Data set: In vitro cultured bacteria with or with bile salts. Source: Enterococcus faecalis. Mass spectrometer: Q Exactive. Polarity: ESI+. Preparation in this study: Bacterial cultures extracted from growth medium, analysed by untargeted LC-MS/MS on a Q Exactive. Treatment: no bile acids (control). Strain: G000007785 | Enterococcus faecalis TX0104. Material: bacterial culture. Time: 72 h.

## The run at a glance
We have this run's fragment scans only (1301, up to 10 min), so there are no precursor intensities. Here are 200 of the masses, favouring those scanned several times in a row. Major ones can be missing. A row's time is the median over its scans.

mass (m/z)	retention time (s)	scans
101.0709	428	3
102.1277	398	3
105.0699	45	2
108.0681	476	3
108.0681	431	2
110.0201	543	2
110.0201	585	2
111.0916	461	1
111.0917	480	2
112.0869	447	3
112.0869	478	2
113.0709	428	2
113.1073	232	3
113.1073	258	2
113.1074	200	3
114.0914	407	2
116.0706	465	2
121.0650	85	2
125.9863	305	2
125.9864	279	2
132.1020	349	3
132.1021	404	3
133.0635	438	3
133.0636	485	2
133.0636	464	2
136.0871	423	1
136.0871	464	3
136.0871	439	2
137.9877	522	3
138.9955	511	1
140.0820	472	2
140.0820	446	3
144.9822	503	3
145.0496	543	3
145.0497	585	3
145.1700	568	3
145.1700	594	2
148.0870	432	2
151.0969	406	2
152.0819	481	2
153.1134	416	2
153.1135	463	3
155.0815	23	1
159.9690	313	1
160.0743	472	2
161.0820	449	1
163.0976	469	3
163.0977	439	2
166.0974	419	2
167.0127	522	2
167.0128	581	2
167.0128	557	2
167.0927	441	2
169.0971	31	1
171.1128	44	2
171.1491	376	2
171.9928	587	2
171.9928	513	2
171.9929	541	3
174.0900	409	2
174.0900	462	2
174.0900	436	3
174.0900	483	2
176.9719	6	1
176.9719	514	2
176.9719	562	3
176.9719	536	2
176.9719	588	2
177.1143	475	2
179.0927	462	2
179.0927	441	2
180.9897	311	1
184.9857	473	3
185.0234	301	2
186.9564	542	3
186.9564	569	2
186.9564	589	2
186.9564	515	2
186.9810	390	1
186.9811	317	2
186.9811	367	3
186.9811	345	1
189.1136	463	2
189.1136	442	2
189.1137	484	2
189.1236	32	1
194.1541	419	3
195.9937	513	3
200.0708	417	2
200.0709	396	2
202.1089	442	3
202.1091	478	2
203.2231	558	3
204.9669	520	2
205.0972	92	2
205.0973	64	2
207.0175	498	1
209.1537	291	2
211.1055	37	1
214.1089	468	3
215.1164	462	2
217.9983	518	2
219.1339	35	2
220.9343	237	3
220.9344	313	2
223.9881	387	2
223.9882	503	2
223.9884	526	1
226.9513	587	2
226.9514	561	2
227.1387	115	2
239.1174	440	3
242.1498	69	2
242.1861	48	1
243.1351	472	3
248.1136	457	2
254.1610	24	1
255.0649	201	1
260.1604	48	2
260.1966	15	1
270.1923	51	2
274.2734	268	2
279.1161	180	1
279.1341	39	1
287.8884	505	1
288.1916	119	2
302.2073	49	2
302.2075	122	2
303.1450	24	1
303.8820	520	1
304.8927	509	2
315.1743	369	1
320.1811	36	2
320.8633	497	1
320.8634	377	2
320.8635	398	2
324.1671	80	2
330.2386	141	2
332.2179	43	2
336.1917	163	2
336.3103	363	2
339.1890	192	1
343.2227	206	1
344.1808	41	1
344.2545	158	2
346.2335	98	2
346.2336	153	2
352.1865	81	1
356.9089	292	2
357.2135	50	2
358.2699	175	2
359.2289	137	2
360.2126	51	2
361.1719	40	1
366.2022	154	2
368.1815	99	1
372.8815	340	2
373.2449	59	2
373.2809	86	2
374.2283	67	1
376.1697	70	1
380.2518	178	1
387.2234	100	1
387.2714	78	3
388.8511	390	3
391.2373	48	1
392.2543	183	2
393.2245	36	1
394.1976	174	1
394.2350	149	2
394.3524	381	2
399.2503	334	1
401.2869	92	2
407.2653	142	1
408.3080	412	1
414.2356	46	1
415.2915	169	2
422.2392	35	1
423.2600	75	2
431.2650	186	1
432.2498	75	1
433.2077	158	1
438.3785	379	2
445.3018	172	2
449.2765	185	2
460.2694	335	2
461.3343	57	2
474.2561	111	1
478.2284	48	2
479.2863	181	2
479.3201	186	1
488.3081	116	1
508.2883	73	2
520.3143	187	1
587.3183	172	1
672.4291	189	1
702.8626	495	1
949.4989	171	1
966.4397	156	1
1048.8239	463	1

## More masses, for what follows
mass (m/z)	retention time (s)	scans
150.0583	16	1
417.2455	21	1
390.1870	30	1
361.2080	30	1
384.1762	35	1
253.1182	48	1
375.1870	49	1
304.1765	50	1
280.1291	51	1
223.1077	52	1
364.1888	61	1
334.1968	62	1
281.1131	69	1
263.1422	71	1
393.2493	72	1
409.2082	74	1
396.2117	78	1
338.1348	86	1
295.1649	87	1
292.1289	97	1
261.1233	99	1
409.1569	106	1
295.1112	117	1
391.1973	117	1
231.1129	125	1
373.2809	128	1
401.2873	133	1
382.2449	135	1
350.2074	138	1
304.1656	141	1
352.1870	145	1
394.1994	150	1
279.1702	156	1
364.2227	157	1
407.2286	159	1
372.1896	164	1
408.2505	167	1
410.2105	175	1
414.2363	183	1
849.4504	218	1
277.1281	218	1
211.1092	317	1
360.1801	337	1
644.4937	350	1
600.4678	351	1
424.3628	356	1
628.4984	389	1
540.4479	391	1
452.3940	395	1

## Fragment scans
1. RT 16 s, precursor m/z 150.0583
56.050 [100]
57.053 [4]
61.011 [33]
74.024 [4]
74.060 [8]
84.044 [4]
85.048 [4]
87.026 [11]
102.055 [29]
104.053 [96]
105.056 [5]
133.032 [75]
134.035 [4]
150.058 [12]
[M+H]+ of Methionine (C5H11NO2S); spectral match. CSCCC(N)C(=O)O. Class: Organic acids and derivatives / Carboxylic acids and derivatives.

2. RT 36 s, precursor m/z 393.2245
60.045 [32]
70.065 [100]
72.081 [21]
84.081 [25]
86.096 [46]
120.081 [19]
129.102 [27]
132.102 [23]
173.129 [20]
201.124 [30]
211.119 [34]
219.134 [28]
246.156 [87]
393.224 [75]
[M+H]+ of C18H28N6O4; a weak lead is Ala-Arg-Phe, CC(N)C(=O)NC(CCCN=C(N)N)C(=O)NC(Cc1ccccc1)C(=O)O or something close to it. Likely class: Polypeptides.
Chance of each structure for C18H28N6O4 [M+H]+: Ala-Arg-Phe, CC(N)C(=O)NC(CCCN=C(N)N)C(=O)NC(Cc1ccccc1)C(=O)O (0.18); Phe-Ala-Arg, CC(NC(=O)C(N)Cc1ccccc1)C(=O)NC(CCCNC(=N)N)C(=O)O (0.12); something else (0.70)

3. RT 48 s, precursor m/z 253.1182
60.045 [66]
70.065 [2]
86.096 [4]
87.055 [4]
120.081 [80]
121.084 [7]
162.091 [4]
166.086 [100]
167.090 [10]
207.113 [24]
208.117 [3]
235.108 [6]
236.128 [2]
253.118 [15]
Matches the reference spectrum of Ser-phe. Formula C12H16N2O4, ion [M+H]+, structure NC(CO)C(=O)NC(Cc1ccccc1)C(=O)O.

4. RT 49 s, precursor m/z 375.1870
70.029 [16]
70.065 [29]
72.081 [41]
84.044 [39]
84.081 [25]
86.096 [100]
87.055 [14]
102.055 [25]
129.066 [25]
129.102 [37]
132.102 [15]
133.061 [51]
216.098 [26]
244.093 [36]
[M+H]+ of C15H26N4O7; a weak lead is Glu-Asn-Ile, CCC(C)C(NC(=O)C(CC(N)=O)NC(=O)C(N)CCC(=O)O)C(=O)O or something close to it.

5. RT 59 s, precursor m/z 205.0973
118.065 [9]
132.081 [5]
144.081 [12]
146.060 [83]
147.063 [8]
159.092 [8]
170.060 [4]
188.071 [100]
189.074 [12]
Putatively Tryptophan (C11H12N2O2, [M+H]+): NC(Cc1c[nH]c2ccccc12)C(=O)O Could also be O=C(O)CNCc1c[nH]c2ccccc12.

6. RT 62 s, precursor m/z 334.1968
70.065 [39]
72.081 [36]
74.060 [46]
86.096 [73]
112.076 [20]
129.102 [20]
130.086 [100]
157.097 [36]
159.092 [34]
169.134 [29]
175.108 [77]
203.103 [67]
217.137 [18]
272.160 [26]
[M+H]+ of C14H27N3O6; a weak lead is Thr-Thr-Leu, CC(C)CC(NC(=O)C(NC(=O)C(N)C(C)O)C(C)O)C(=O)O or something close to it.
Chance of each structure for C14H27N3O6 [M+H]+: Thr-Thr-Leu, CC(C)CC(NC(=O)C(NC(=O)C(N)C(C)O)C(C)O)C(=O)O (0.18); Thr-Thr-Ile, CCC(C)C(NC(=O)C(NC(=O)C(N)C(C)O)C(C)O)C(=O)O (0.07); something else (0.75)

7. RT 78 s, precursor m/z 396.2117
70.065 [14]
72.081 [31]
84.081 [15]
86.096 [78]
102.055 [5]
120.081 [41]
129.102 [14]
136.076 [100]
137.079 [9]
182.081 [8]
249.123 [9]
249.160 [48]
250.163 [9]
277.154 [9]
[M+H]+ of C19H29N3O6; a weak lead is Leu-Tyr-Thr, CC(C)CC(N)C(=O)NC(Cc1ccc(O)cc1)C(=O)NC(C(=O)O)C(C)O or something close to it.

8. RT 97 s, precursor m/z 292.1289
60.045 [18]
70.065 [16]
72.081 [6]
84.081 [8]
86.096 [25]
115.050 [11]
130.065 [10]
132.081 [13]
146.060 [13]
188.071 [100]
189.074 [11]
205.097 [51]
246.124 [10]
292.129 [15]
[M+H]+ of C14H17N3O4; probably NC(CO)C(=O)NC(Cc1c[nH]c2ccccc12)C(=O)O or a near isomer. Likely class: Carboxylic acids and derivatives.

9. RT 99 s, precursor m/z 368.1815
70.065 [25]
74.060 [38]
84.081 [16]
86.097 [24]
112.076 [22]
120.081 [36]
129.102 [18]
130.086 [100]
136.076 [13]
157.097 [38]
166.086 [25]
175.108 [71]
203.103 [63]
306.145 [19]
[M+H]+ of C17H25N3O6; a weak lead is Thr-Thr-Phe, CC(O)C(N)C(=O)NC(C(=O)NC(Cc1ccccc1)C(=O)O)C(C)O or something close to it. Likely class: Polypeptides.

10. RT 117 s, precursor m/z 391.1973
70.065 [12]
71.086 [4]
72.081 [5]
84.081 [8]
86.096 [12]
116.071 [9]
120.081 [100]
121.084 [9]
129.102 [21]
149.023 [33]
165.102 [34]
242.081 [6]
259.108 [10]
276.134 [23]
[M+H]+ of C19H26N4O5; a weak lead is Phe-Gln-Pro, NC(=O)CCC(NC(=O)C(N)Cc1ccccc1)C(=O)N1CCCC1C(=O)O or something close to it. Likely class: Carboxylic acids and derivatives.

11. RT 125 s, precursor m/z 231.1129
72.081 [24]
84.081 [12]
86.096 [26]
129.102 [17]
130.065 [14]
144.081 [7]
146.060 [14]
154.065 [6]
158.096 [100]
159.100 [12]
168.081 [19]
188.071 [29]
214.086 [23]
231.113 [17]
Tentative: Tetrahydroharman-3-carboxylic acid (C13H14N2O2, [M+H]+), CC1NC(C(=O)O)Cc2c1[nH]c1ccccc21, or a close isomer.

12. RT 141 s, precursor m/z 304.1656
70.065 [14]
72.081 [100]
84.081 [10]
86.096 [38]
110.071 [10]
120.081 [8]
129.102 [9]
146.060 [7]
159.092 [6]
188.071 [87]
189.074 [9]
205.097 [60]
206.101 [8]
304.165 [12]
C16H21N3O3, seen as [M+H]+. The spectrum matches Val-trp, CC(C)C(N)C(=O)NC(Cc1c[nH]c2ccccc12)C(=O)O (MSI level 2).

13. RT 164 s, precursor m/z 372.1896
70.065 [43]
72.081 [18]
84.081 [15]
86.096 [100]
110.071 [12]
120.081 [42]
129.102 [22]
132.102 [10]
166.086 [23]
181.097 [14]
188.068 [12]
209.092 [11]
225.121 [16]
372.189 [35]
[M+Na]+ of C18H27N3O4; a weak lead is Ala-Leu-Phe, CC(C)CC(NC(=O)C(C)N)C(=O)NC(Cc1ccccc1)C(=O)O or something close to it. Likely class: Polypeptides. Another ion of the same compound would help confirm this.

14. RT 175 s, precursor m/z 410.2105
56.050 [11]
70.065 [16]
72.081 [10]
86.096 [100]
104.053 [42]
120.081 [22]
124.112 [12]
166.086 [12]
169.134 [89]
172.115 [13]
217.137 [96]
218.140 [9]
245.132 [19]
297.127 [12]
[M+H]+ of C20H31N3O4S; a weak lead is Ile-Met-Phe, CCC(C)C(N)C(=O)NC(CCSC)C(=O)NC(Cc1ccccc1)C(=O)O or something close to it. Likely class: Polypeptides.
Chance of each structure for C20H31N3O4S [M+H]+: Ile-Met-Phe, CCC(C)C(N)C(=O)NC(CCSC)C(=O)NC(Cc1ccccc1)C(=O)O (0.13); Leu-Met-Phe, CSCCC(NC(=O)C(N)CC(C)C)C(=O)NC(Cc1ccccc1)C(=O)O (0.07); something else (0.80)

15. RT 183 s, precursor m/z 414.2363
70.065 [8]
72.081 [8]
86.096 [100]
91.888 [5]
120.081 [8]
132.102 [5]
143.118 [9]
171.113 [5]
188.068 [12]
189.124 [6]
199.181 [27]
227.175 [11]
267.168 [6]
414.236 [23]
[M+Na]+ of C21H33N3O4; a weak lead is Leu-Phe-Ile, CCC(C)C(NC(=O)C(Cc1ccccc1)NC(=O)C(N)CC(C)C)C(=O)O or something close to it. Another ion of the same compound would help confirm this.

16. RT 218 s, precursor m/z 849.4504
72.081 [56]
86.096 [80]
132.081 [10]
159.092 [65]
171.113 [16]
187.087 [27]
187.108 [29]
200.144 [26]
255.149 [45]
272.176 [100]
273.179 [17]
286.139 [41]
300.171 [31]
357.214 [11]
[M+H]+ of C43H60N8O10; a weak lead is CCC(C)C(NC(=O)C(N)Cc1c[nH]c2ccccc12)C(=O)NC(CC(C)C)C(=O)NCC(=O)NC(CC(=O)O)C(=O)NC(C(=O)NC(Cc1ccccc1)C(=O)O)C(C)C or something close to it. Likely class: Polypeptides.

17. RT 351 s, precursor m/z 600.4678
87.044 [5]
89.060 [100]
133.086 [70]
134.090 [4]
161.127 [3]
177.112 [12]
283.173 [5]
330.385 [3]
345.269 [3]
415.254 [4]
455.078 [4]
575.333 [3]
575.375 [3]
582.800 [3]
[M+NH4]+ of C30H62O10; probably Polidocanol, CCCCCCCCCCCCOCCOCCOCCOCCOCCOCCOCCOCCOCCO or a near isomer.

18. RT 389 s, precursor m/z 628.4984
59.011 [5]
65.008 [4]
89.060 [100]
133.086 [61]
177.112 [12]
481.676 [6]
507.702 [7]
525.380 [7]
[M+NH4]+ of C32H66O10; a weak lead is CCCCCCCCCCCCCCOCCOCCOCCOCCOCCOCCOCCOCCOCCO or something close to it.

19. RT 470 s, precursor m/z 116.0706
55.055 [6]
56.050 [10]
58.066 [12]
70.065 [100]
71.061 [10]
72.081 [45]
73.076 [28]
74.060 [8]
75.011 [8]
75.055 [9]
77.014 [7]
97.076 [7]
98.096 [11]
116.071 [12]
Mass differences fit CO2 to 72.081, CH2O2 to 70.065, C2H4O2 to 56.050. [M+H]+ of C5H9NO2, probably Proline, O=C(O)C1CCCN1.
Chance of each structure for C5H9NO2 [M+H]+: Proline, O=C(O)C1CCCN1 (0.71); 2-(prop-1-enylamino)acetic acid, CC=CNCC(=O)O (0.05); something else (0.24)

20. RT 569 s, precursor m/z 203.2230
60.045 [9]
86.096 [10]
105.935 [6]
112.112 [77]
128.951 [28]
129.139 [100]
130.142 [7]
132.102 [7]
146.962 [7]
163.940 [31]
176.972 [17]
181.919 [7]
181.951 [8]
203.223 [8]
[M+H]+ of C10H26N4, probably Spermine, NCCCNCCCCNCCCN. Much of the strong signal is not assigned to this ion.

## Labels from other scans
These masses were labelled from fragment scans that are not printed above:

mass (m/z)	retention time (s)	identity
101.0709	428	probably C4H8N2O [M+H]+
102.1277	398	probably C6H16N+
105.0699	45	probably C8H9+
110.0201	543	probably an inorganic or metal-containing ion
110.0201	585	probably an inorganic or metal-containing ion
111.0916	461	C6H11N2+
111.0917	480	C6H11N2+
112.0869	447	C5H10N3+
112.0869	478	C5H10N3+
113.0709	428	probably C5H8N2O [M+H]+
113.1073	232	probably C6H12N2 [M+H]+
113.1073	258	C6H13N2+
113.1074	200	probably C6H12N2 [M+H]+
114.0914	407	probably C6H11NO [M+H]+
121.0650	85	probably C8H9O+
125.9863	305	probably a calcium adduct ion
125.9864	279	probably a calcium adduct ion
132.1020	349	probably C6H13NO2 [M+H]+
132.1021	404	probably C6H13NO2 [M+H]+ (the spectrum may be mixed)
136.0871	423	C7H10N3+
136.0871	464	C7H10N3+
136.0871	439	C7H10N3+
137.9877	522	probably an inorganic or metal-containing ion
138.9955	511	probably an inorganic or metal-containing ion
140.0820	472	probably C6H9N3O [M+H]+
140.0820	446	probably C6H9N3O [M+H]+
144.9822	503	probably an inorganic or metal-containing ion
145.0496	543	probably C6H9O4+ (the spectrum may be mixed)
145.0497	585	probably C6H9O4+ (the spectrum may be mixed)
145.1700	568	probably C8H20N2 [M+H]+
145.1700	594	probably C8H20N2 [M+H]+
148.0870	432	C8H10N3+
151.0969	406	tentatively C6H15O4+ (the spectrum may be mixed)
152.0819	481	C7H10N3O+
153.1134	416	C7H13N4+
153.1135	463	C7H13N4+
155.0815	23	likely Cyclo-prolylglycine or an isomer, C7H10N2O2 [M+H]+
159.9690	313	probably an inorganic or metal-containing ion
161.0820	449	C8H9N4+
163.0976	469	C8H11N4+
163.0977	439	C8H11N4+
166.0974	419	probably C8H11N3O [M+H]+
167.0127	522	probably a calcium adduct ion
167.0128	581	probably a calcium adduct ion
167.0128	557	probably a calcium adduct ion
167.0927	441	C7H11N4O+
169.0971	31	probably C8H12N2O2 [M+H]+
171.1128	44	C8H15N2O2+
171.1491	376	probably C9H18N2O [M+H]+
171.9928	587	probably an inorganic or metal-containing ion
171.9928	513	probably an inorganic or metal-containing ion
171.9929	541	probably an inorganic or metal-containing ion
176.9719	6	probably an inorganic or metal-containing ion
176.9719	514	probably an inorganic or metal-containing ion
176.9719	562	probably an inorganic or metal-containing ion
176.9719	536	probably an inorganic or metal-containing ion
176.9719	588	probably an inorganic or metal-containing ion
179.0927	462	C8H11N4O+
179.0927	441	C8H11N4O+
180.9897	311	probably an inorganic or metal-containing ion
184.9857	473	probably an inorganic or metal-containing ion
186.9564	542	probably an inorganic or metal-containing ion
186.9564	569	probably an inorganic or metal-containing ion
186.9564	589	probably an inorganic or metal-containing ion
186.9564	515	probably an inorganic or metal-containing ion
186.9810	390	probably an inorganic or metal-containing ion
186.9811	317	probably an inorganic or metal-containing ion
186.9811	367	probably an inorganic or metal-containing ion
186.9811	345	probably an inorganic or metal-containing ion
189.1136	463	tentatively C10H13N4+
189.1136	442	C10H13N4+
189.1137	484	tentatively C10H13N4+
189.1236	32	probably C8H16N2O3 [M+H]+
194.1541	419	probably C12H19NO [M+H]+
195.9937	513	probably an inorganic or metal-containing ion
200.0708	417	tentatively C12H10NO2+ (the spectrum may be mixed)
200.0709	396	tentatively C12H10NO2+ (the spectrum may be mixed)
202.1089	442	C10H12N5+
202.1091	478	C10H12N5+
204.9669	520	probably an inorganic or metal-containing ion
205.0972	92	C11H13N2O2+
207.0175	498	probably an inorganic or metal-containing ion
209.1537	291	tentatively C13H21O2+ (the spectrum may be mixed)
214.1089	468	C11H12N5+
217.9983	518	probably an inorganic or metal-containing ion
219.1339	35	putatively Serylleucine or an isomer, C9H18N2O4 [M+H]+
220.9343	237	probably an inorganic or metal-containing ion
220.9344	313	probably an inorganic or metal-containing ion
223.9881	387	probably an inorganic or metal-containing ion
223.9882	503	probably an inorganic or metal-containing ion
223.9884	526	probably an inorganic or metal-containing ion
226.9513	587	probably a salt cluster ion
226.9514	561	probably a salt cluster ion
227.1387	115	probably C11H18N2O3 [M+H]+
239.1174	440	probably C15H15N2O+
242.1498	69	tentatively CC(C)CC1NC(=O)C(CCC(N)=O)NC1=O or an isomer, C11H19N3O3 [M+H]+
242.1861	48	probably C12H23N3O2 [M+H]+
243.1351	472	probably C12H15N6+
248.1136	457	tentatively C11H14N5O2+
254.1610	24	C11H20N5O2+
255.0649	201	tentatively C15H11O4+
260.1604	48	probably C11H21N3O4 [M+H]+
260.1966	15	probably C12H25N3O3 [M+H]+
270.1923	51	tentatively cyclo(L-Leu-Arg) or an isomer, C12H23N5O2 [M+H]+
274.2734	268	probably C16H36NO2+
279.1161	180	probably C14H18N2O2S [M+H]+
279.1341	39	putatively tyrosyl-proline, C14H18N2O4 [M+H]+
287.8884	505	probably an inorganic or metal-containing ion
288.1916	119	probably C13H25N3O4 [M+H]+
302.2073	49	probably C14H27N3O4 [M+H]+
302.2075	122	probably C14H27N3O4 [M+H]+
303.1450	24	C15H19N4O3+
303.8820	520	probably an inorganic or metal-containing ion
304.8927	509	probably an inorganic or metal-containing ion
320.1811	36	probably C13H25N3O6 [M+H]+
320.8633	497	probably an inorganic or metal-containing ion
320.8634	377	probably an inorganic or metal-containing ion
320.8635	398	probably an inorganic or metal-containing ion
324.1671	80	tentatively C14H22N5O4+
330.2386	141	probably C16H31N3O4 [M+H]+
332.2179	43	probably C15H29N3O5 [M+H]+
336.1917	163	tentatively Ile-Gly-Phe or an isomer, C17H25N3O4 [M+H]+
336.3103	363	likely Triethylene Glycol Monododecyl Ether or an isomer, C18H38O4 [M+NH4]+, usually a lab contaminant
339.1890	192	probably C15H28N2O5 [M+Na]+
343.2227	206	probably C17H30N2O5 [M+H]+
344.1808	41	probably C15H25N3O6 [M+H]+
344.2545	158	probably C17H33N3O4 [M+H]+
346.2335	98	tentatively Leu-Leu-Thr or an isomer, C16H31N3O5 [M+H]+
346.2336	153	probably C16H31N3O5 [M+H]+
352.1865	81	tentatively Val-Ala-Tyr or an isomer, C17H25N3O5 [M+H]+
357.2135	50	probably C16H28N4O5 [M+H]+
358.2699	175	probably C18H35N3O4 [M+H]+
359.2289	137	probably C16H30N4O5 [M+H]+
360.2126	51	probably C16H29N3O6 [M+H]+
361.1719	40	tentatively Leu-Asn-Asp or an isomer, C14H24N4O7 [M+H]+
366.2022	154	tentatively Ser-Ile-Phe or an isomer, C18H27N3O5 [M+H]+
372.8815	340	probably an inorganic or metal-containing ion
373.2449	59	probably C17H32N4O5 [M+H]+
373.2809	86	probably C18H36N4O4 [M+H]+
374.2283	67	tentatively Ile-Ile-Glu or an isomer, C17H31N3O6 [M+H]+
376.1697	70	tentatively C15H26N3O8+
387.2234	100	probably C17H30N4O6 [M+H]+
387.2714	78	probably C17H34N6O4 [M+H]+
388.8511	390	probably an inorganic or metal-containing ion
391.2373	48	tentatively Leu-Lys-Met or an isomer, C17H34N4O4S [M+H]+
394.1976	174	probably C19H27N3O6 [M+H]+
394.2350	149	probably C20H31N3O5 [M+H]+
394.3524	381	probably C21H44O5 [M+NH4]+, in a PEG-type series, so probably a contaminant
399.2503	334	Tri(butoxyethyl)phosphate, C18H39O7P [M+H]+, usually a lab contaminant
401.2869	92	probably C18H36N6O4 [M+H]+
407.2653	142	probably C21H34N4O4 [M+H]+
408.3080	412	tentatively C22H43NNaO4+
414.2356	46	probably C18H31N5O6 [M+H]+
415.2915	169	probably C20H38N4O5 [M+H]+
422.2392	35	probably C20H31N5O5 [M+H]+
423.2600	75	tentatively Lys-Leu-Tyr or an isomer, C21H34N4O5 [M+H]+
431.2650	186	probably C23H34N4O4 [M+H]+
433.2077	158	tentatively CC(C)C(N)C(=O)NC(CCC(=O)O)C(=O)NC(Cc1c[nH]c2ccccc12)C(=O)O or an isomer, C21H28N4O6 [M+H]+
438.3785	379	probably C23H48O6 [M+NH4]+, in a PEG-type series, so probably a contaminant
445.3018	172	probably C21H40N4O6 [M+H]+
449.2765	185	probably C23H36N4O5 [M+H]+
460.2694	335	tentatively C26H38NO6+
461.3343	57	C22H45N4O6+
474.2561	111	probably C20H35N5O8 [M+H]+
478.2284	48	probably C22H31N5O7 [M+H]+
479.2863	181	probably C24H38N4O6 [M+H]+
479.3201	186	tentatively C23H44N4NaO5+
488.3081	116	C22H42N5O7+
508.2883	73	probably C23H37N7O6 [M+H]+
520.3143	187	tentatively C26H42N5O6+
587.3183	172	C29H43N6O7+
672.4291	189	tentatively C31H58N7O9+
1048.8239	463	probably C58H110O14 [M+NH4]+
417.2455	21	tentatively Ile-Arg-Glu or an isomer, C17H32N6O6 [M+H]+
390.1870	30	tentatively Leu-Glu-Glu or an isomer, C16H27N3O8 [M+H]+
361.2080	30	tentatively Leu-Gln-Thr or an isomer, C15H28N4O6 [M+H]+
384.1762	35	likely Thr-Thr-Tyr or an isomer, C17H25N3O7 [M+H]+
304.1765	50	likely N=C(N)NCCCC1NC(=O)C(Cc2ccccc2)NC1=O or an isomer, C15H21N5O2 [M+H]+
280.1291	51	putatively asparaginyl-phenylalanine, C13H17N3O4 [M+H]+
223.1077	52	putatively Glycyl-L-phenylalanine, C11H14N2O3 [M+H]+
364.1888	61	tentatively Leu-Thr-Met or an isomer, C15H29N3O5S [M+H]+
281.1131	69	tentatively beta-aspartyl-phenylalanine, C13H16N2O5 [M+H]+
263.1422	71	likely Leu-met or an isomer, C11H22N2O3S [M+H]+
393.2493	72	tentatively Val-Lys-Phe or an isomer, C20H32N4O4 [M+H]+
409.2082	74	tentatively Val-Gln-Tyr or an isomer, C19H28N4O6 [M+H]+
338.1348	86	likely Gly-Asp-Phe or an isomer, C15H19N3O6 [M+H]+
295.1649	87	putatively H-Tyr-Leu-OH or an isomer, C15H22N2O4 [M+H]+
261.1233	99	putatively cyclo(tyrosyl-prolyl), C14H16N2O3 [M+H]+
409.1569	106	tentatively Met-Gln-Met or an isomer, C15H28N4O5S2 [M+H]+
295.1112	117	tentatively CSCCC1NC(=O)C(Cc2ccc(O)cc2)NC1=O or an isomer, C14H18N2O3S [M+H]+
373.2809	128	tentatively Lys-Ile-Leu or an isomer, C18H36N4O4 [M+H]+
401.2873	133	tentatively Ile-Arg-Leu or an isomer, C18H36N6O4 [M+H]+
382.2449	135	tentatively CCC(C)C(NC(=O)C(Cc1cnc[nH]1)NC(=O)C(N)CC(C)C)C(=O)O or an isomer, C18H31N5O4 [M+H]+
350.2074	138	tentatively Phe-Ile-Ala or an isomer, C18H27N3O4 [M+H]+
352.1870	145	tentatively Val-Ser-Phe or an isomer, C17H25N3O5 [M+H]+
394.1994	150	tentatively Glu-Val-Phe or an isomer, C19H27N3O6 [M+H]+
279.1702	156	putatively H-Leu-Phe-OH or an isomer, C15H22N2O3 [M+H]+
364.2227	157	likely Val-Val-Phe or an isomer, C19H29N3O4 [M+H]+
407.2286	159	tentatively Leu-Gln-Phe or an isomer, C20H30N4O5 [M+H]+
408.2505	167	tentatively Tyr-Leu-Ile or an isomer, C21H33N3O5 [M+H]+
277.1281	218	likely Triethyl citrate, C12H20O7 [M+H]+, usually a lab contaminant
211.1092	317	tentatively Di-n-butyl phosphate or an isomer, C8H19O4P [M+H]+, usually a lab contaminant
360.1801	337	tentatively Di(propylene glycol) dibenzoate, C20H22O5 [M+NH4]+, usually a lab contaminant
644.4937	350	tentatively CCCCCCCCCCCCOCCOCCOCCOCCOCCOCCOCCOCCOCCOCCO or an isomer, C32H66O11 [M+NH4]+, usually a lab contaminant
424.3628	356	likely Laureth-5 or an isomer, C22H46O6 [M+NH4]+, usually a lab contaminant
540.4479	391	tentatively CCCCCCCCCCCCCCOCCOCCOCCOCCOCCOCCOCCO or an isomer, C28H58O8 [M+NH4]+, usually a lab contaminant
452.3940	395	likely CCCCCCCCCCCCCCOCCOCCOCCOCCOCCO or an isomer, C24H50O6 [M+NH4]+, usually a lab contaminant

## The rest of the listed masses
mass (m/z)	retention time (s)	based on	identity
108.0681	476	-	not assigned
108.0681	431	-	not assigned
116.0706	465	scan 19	likely Proline, C5H9NO2 [M+H]+
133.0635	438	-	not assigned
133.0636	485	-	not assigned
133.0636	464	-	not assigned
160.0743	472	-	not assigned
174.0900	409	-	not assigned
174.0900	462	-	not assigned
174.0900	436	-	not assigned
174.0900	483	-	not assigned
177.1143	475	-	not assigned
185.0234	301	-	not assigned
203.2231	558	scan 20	likely Spermine, C10H26N4 [M+H]+ (the spectrum may be mixed)
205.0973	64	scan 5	putatively Tryptophan or an isomer, C11H12N2O2 [M+H]+
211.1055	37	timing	probably [M+Na]+ of the molecule that gives 189.1236 (C8H16N2O3)
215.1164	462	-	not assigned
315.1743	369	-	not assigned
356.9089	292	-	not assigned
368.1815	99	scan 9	tentatively Thr-Thr-Phe or an isomer, C17H25N3O6 [M+H]+
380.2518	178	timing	probably [M+Na]+ of the molecule that gives 358.2699 (C18H35N3O4)
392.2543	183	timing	probably [M+H]+ of the molecule that gives 414.2363 (tentatively Leu-Phe-Ile or an isomer)
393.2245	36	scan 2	tentatively Ala-Arg-Phe or an isomer, C18H28N6O4 [M+H]+
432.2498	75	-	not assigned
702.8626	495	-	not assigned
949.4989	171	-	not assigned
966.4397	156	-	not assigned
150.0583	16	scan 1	putatively Methionine, C5H11NO2S [M+H]+
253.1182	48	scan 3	putatively Ser-phe, C12H16N2O4 [M+H]+
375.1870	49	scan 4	tentatively Glu-Asn-Ile or an isomer, C15H26N4O7 [M+H]+
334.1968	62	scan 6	tentatively Thr-Thr-Leu or an isomer, C14H27N3O6 [M+H]+
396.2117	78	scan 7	tentatively Leu-Tyr-Thr or an isomer, C19H29N3O6 [M+H]+
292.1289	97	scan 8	likely NC(CO)C(=O)NC(Cc1c[nH]c2ccccc12)C(=O)O or an isomer, C14H17N3O4 [M+H]+
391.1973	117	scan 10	tentatively Phe-Gln-Pro or an isomer, C19H26N4O5 [M+H]+
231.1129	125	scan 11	tentatively Tetrahydroharman-3-carboxylic acid or an isomer, C13H14N2O2 [M+H]+
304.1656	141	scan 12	putatively Val-trp, C16H21N3O3 [M+H]+
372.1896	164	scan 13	tentatively Ala-Leu-Phe or an isomer, C18H27N3O4 [M+Na]+
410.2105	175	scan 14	tentatively Ile-Met-Phe or an isomer, C20H31N3O4S [M+H]+
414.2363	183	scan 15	tentatively Leu-Phe-Ile or an isomer, C21H33N3O4 [M+Na]+
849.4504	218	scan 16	tentatively CCC(C)C(NC(=O)C(N)Cc1c[nH]c2ccccc12)C(=O)NC(CC(C)C)C(=O)NCC(=O)NC(CC(=O)O)C(=O)NC(C(=O)NC(Cc1ccccc1)C(=O)O)C(C)C or an isomer, C43H60N8O10 [M+H]+
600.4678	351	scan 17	likely Polidocanol or an isomer, C30H62O10 [M+NH4]+, usually a lab contaminant
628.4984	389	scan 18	tentatively CCCCCCCCCCCCCCOCCOCCOCCOCCOCCOCCOCCOCCOCCO or an isomer, C32H66O10 [M+NH4]+, usually a lab contaminant

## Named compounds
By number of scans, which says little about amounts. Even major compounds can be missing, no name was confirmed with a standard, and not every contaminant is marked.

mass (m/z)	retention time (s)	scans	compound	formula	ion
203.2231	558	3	likely Spermine (the spectrum may be mixed)	C10H26N4	[M+H]+
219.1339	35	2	putatively Serylleucine or an isomer	C9H18N2O4	[M+H]+
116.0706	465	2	likely Proline	C5H9NO2	[M+H]+
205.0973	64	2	putatively Tryptophan or an isomer	C11H12N2O2	[M+H]+
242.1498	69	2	tentatively CC(C)CC1NC(=O)C(CCC(N)=O)NC1=O or an isomer	C11H19N3O3	[M+H]+
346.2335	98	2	tentatively Leu-Leu-Thr or an isomer	C16H31N3O5	[M+H]+
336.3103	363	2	likely Triethylene Glycol Monododecyl Ether or an isomer, usually a lab contaminant	C18H38O4	[M+NH4]+
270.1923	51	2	tentatively cyclo(L-Leu-Arg) or an isomer	C12H23N5O2	[M+H]+
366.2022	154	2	tentatively Ser-Ile-Phe or an isomer	C18H27N3O5	[M+H]+
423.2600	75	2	tentatively Lys-Leu-Tyr or an isomer	C21H34N4O5	[M+H]+
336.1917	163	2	tentatively Ile-Gly-Phe or an isomer	C17H25N3O4	[M+H]+
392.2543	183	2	tentatively Leu-Phe-Ile or an isomer	C21H33N3O4	probably [M+H]+
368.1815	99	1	tentatively Thr-Thr-Phe or an isomer	C17H25N3O6	[M+H]+
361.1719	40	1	tentatively Leu-Asn-Asp or an isomer	C14H24N4O7	[M+H]+
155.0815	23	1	likely Cyclo-prolylglycine or an isomer	C7H10N2O2	[M+H]+
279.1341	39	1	putatively tyrosyl-proline	C14H18N2O4	[M+H]+
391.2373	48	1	tentatively Leu-Lys-Met or an isomer	C17H34N4O4S	[M+H]+
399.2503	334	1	Tri(butoxyethyl)phosphate, usually a lab contaminant	C18H39O7P	[M+H]+
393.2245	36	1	tentatively Ala-Arg-Phe or an isomer	C18H28N6O4	[M+H]+
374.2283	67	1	tentatively Ile-Ile-Glu or an isomer	C17H31N3O6	[M+H]+
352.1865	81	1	tentatively Val-Ala-Tyr or an isomer	C17H25N3O5	[M+H]+
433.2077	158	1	tentatively CC(C)C(N)C(=O)NC(CCC(=O)O)C(=O)NC(Cc1c[nH]c2ccccc12)C(=O)O or an isomer	C21H28N4O6	[M+H]+
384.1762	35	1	likely Thr-Thr-Tyr or an isomer	C17H25N3O7	[M+H]+
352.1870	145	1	tentatively Val-Ser-Phe or an isomer	C17H25N3O5	[M+H]+
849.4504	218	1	tentatively CCC(C)C(NC(=O)C(N)Cc1c[nH]c2ccccc12)C(=O)NC(CC(C)C)C(=O)NCC(=O)NC(CC(=O)O)C(=O)NC(C(=O)NC(Cc1ccccc1)C(=O)O)C(C)C or an isomer	C43H60N8O10	[M+H]+
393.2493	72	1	tentatively Val-Lys-Phe or an isomer	C20H32N4O4	[M+H]+
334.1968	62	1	tentatively Thr-Thr-Leu or an isomer	C14H27N3O6	[M+H]+
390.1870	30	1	tentatively Leu-Glu-Glu or an isomer	C16H27N3O8	[M+H]+
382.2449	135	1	tentatively CCC(C)C(NC(=O)C(Cc1cnc[nH]1)NC(=O)C(N)CC(C)C)C(=O)O or an isomer	C18H31N5O4	[M+H]+
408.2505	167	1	tentatively Tyr-Leu-Ile or an isomer	C21H33N3O5	[M+H]+
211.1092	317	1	tentatively Di-n-butyl phosphate or an isomer, usually a lab contaminant	C8H19O4P	[M+H]+
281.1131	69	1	tentatively beta-aspartyl-phenylalanine	C13H16N2O5	[M+H]+
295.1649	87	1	putatively H-Tyr-Leu-OH or an isomer	C15H22N2O4	[M+H]+
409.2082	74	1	tentatively Val-Gln-Tyr or an isomer	C19H28N4O6	[M+H]+
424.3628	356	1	likely Laureth-5 or an isomer, usually a lab contaminant	C22H46O6	[M+NH4]+
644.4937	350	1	tentatively CCCCCCCCCCCCOCCOCCOCCOCCOCCOCCOCCOCCOCCOCCO or an isomer, usually a lab contaminant	C32H66O11	[M+NH4]+
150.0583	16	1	putatively Methionine	C5H11NO2S	[M+H]+
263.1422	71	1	likely Leu-met or an isomer	C11H22N2O3S	[M+H]+
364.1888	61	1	tentatively Leu-Thr-Met or an isomer	C15H29N3O5S	[M+H]+
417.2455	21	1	tentatively Ile-Arg-Glu or an isomer	C17H32N6O6	[M+H]+
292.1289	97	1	likely NC(CO)C(=O)NC(Cc1c[nH]c2ccccc12)C(=O)O or an isomer	C14H17N3O4	[M+H]+
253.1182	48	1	putatively Ser-phe	C12H16N2O4	[M+H]+
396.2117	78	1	tentatively Leu-Tyr-Thr or an isomer	C19H29N3O6	[M+H]+
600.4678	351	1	likely Polidocanol or an isomer, usually a lab contaminant	C30H62O10	[M+NH4]+
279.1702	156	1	putatively H-Leu-Phe-OH or an isomer	C15H22N2O3	[M+H]+
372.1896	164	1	tentatively Ala-Leu-Phe or an isomer	C18H27N3O4	[M+Na]+
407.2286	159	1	tentatively Leu-Gln-Phe or an isomer	C20H30N4O5	[M+H]+
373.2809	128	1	tentatively Lys-Ile-Leu or an isomer	C18H36N4O4	[M+H]+
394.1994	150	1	tentatively Glu-Val-Phe or an isomer	C19H27N3O6	[M+H]+
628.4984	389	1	tentatively CCCCCCCCCCCCCCOCCOCCOCCOCCOCCOCCOCCOCCOCCO or an isomer, usually a lab contaminant	C32H66O10	[M+NH4]+
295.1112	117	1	tentatively CSCCC1NC(=O)C(Cc2ccc(O)cc2)NC1=O or an isomer	C14H18N2O3S	[M+H]+
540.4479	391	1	tentatively CCCCCCCCCCCCCCOCCOCCOCCOCCOCCOCCOCCO or an isomer, usually a lab contaminant	C28H58O8	[M+NH4]+
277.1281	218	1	likely Triethyl citrate, usually a lab contaminant	C12H20O7	[M+H]+
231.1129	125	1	tentatively Tetrahydroharman-3-carboxylic acid or an isomer	C13H14N2O2	[M+H]+
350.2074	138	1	tentatively Phe-Ile-Ala or an isomer	C18H27N3O4	[M+H]+
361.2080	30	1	tentatively Leu-Gln-Thr or an isomer	C15H28N4O6	[M+H]+
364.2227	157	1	likely Val-Val-Phe or an isomer	C19H29N3O4	[M+H]+
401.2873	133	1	tentatively Ile-Arg-Leu or an isomer	C18H36N6O4	[M+H]+
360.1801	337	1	tentatively Di(propylene glycol) dibenzoate, usually a lab contaminant	C20H22O5	[M+NH4]+
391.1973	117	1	tentatively Phe-Gln-Pro or an isomer	C19H26N4O5	[M+H]+
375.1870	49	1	tentatively Glu-Asn-Ile or an isomer	C15H26N4O7	[M+H]+
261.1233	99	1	putatively cyclo(tyrosyl-prolyl)	C14H16N2O3	[M+H]+
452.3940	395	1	likely CCCCCCCCCCCCCCOCCOCCOCCOCCOCCO or an isomer, usually a lab contaminant	C24H50O6	[M+NH4]+
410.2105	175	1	tentatively Ile-Met-Phe or an isomer	C20H31N3O4S	[M+H]+
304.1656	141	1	putatively Val-trp	C16H21N3O3	[M+H]+
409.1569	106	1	tentatively Met-Gln-Met or an isomer	C15H28N4O5S2	[M+H]+
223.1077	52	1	putatively Glycyl-L-phenylalanine	C11H14N2O3	[M+H]+
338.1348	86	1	likely Gly-Asp-Phe or an isomer	C15H19N3O6	[M+H]+
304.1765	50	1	likely N=C(N)NCCCC1NC(=O)C(Cc2ccccc2)NC1=O or an isomer	C15H21N5O2	[M+H]+
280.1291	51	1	putatively asparaginyl-phenylalanine	C13H17N3O4	[M+H]+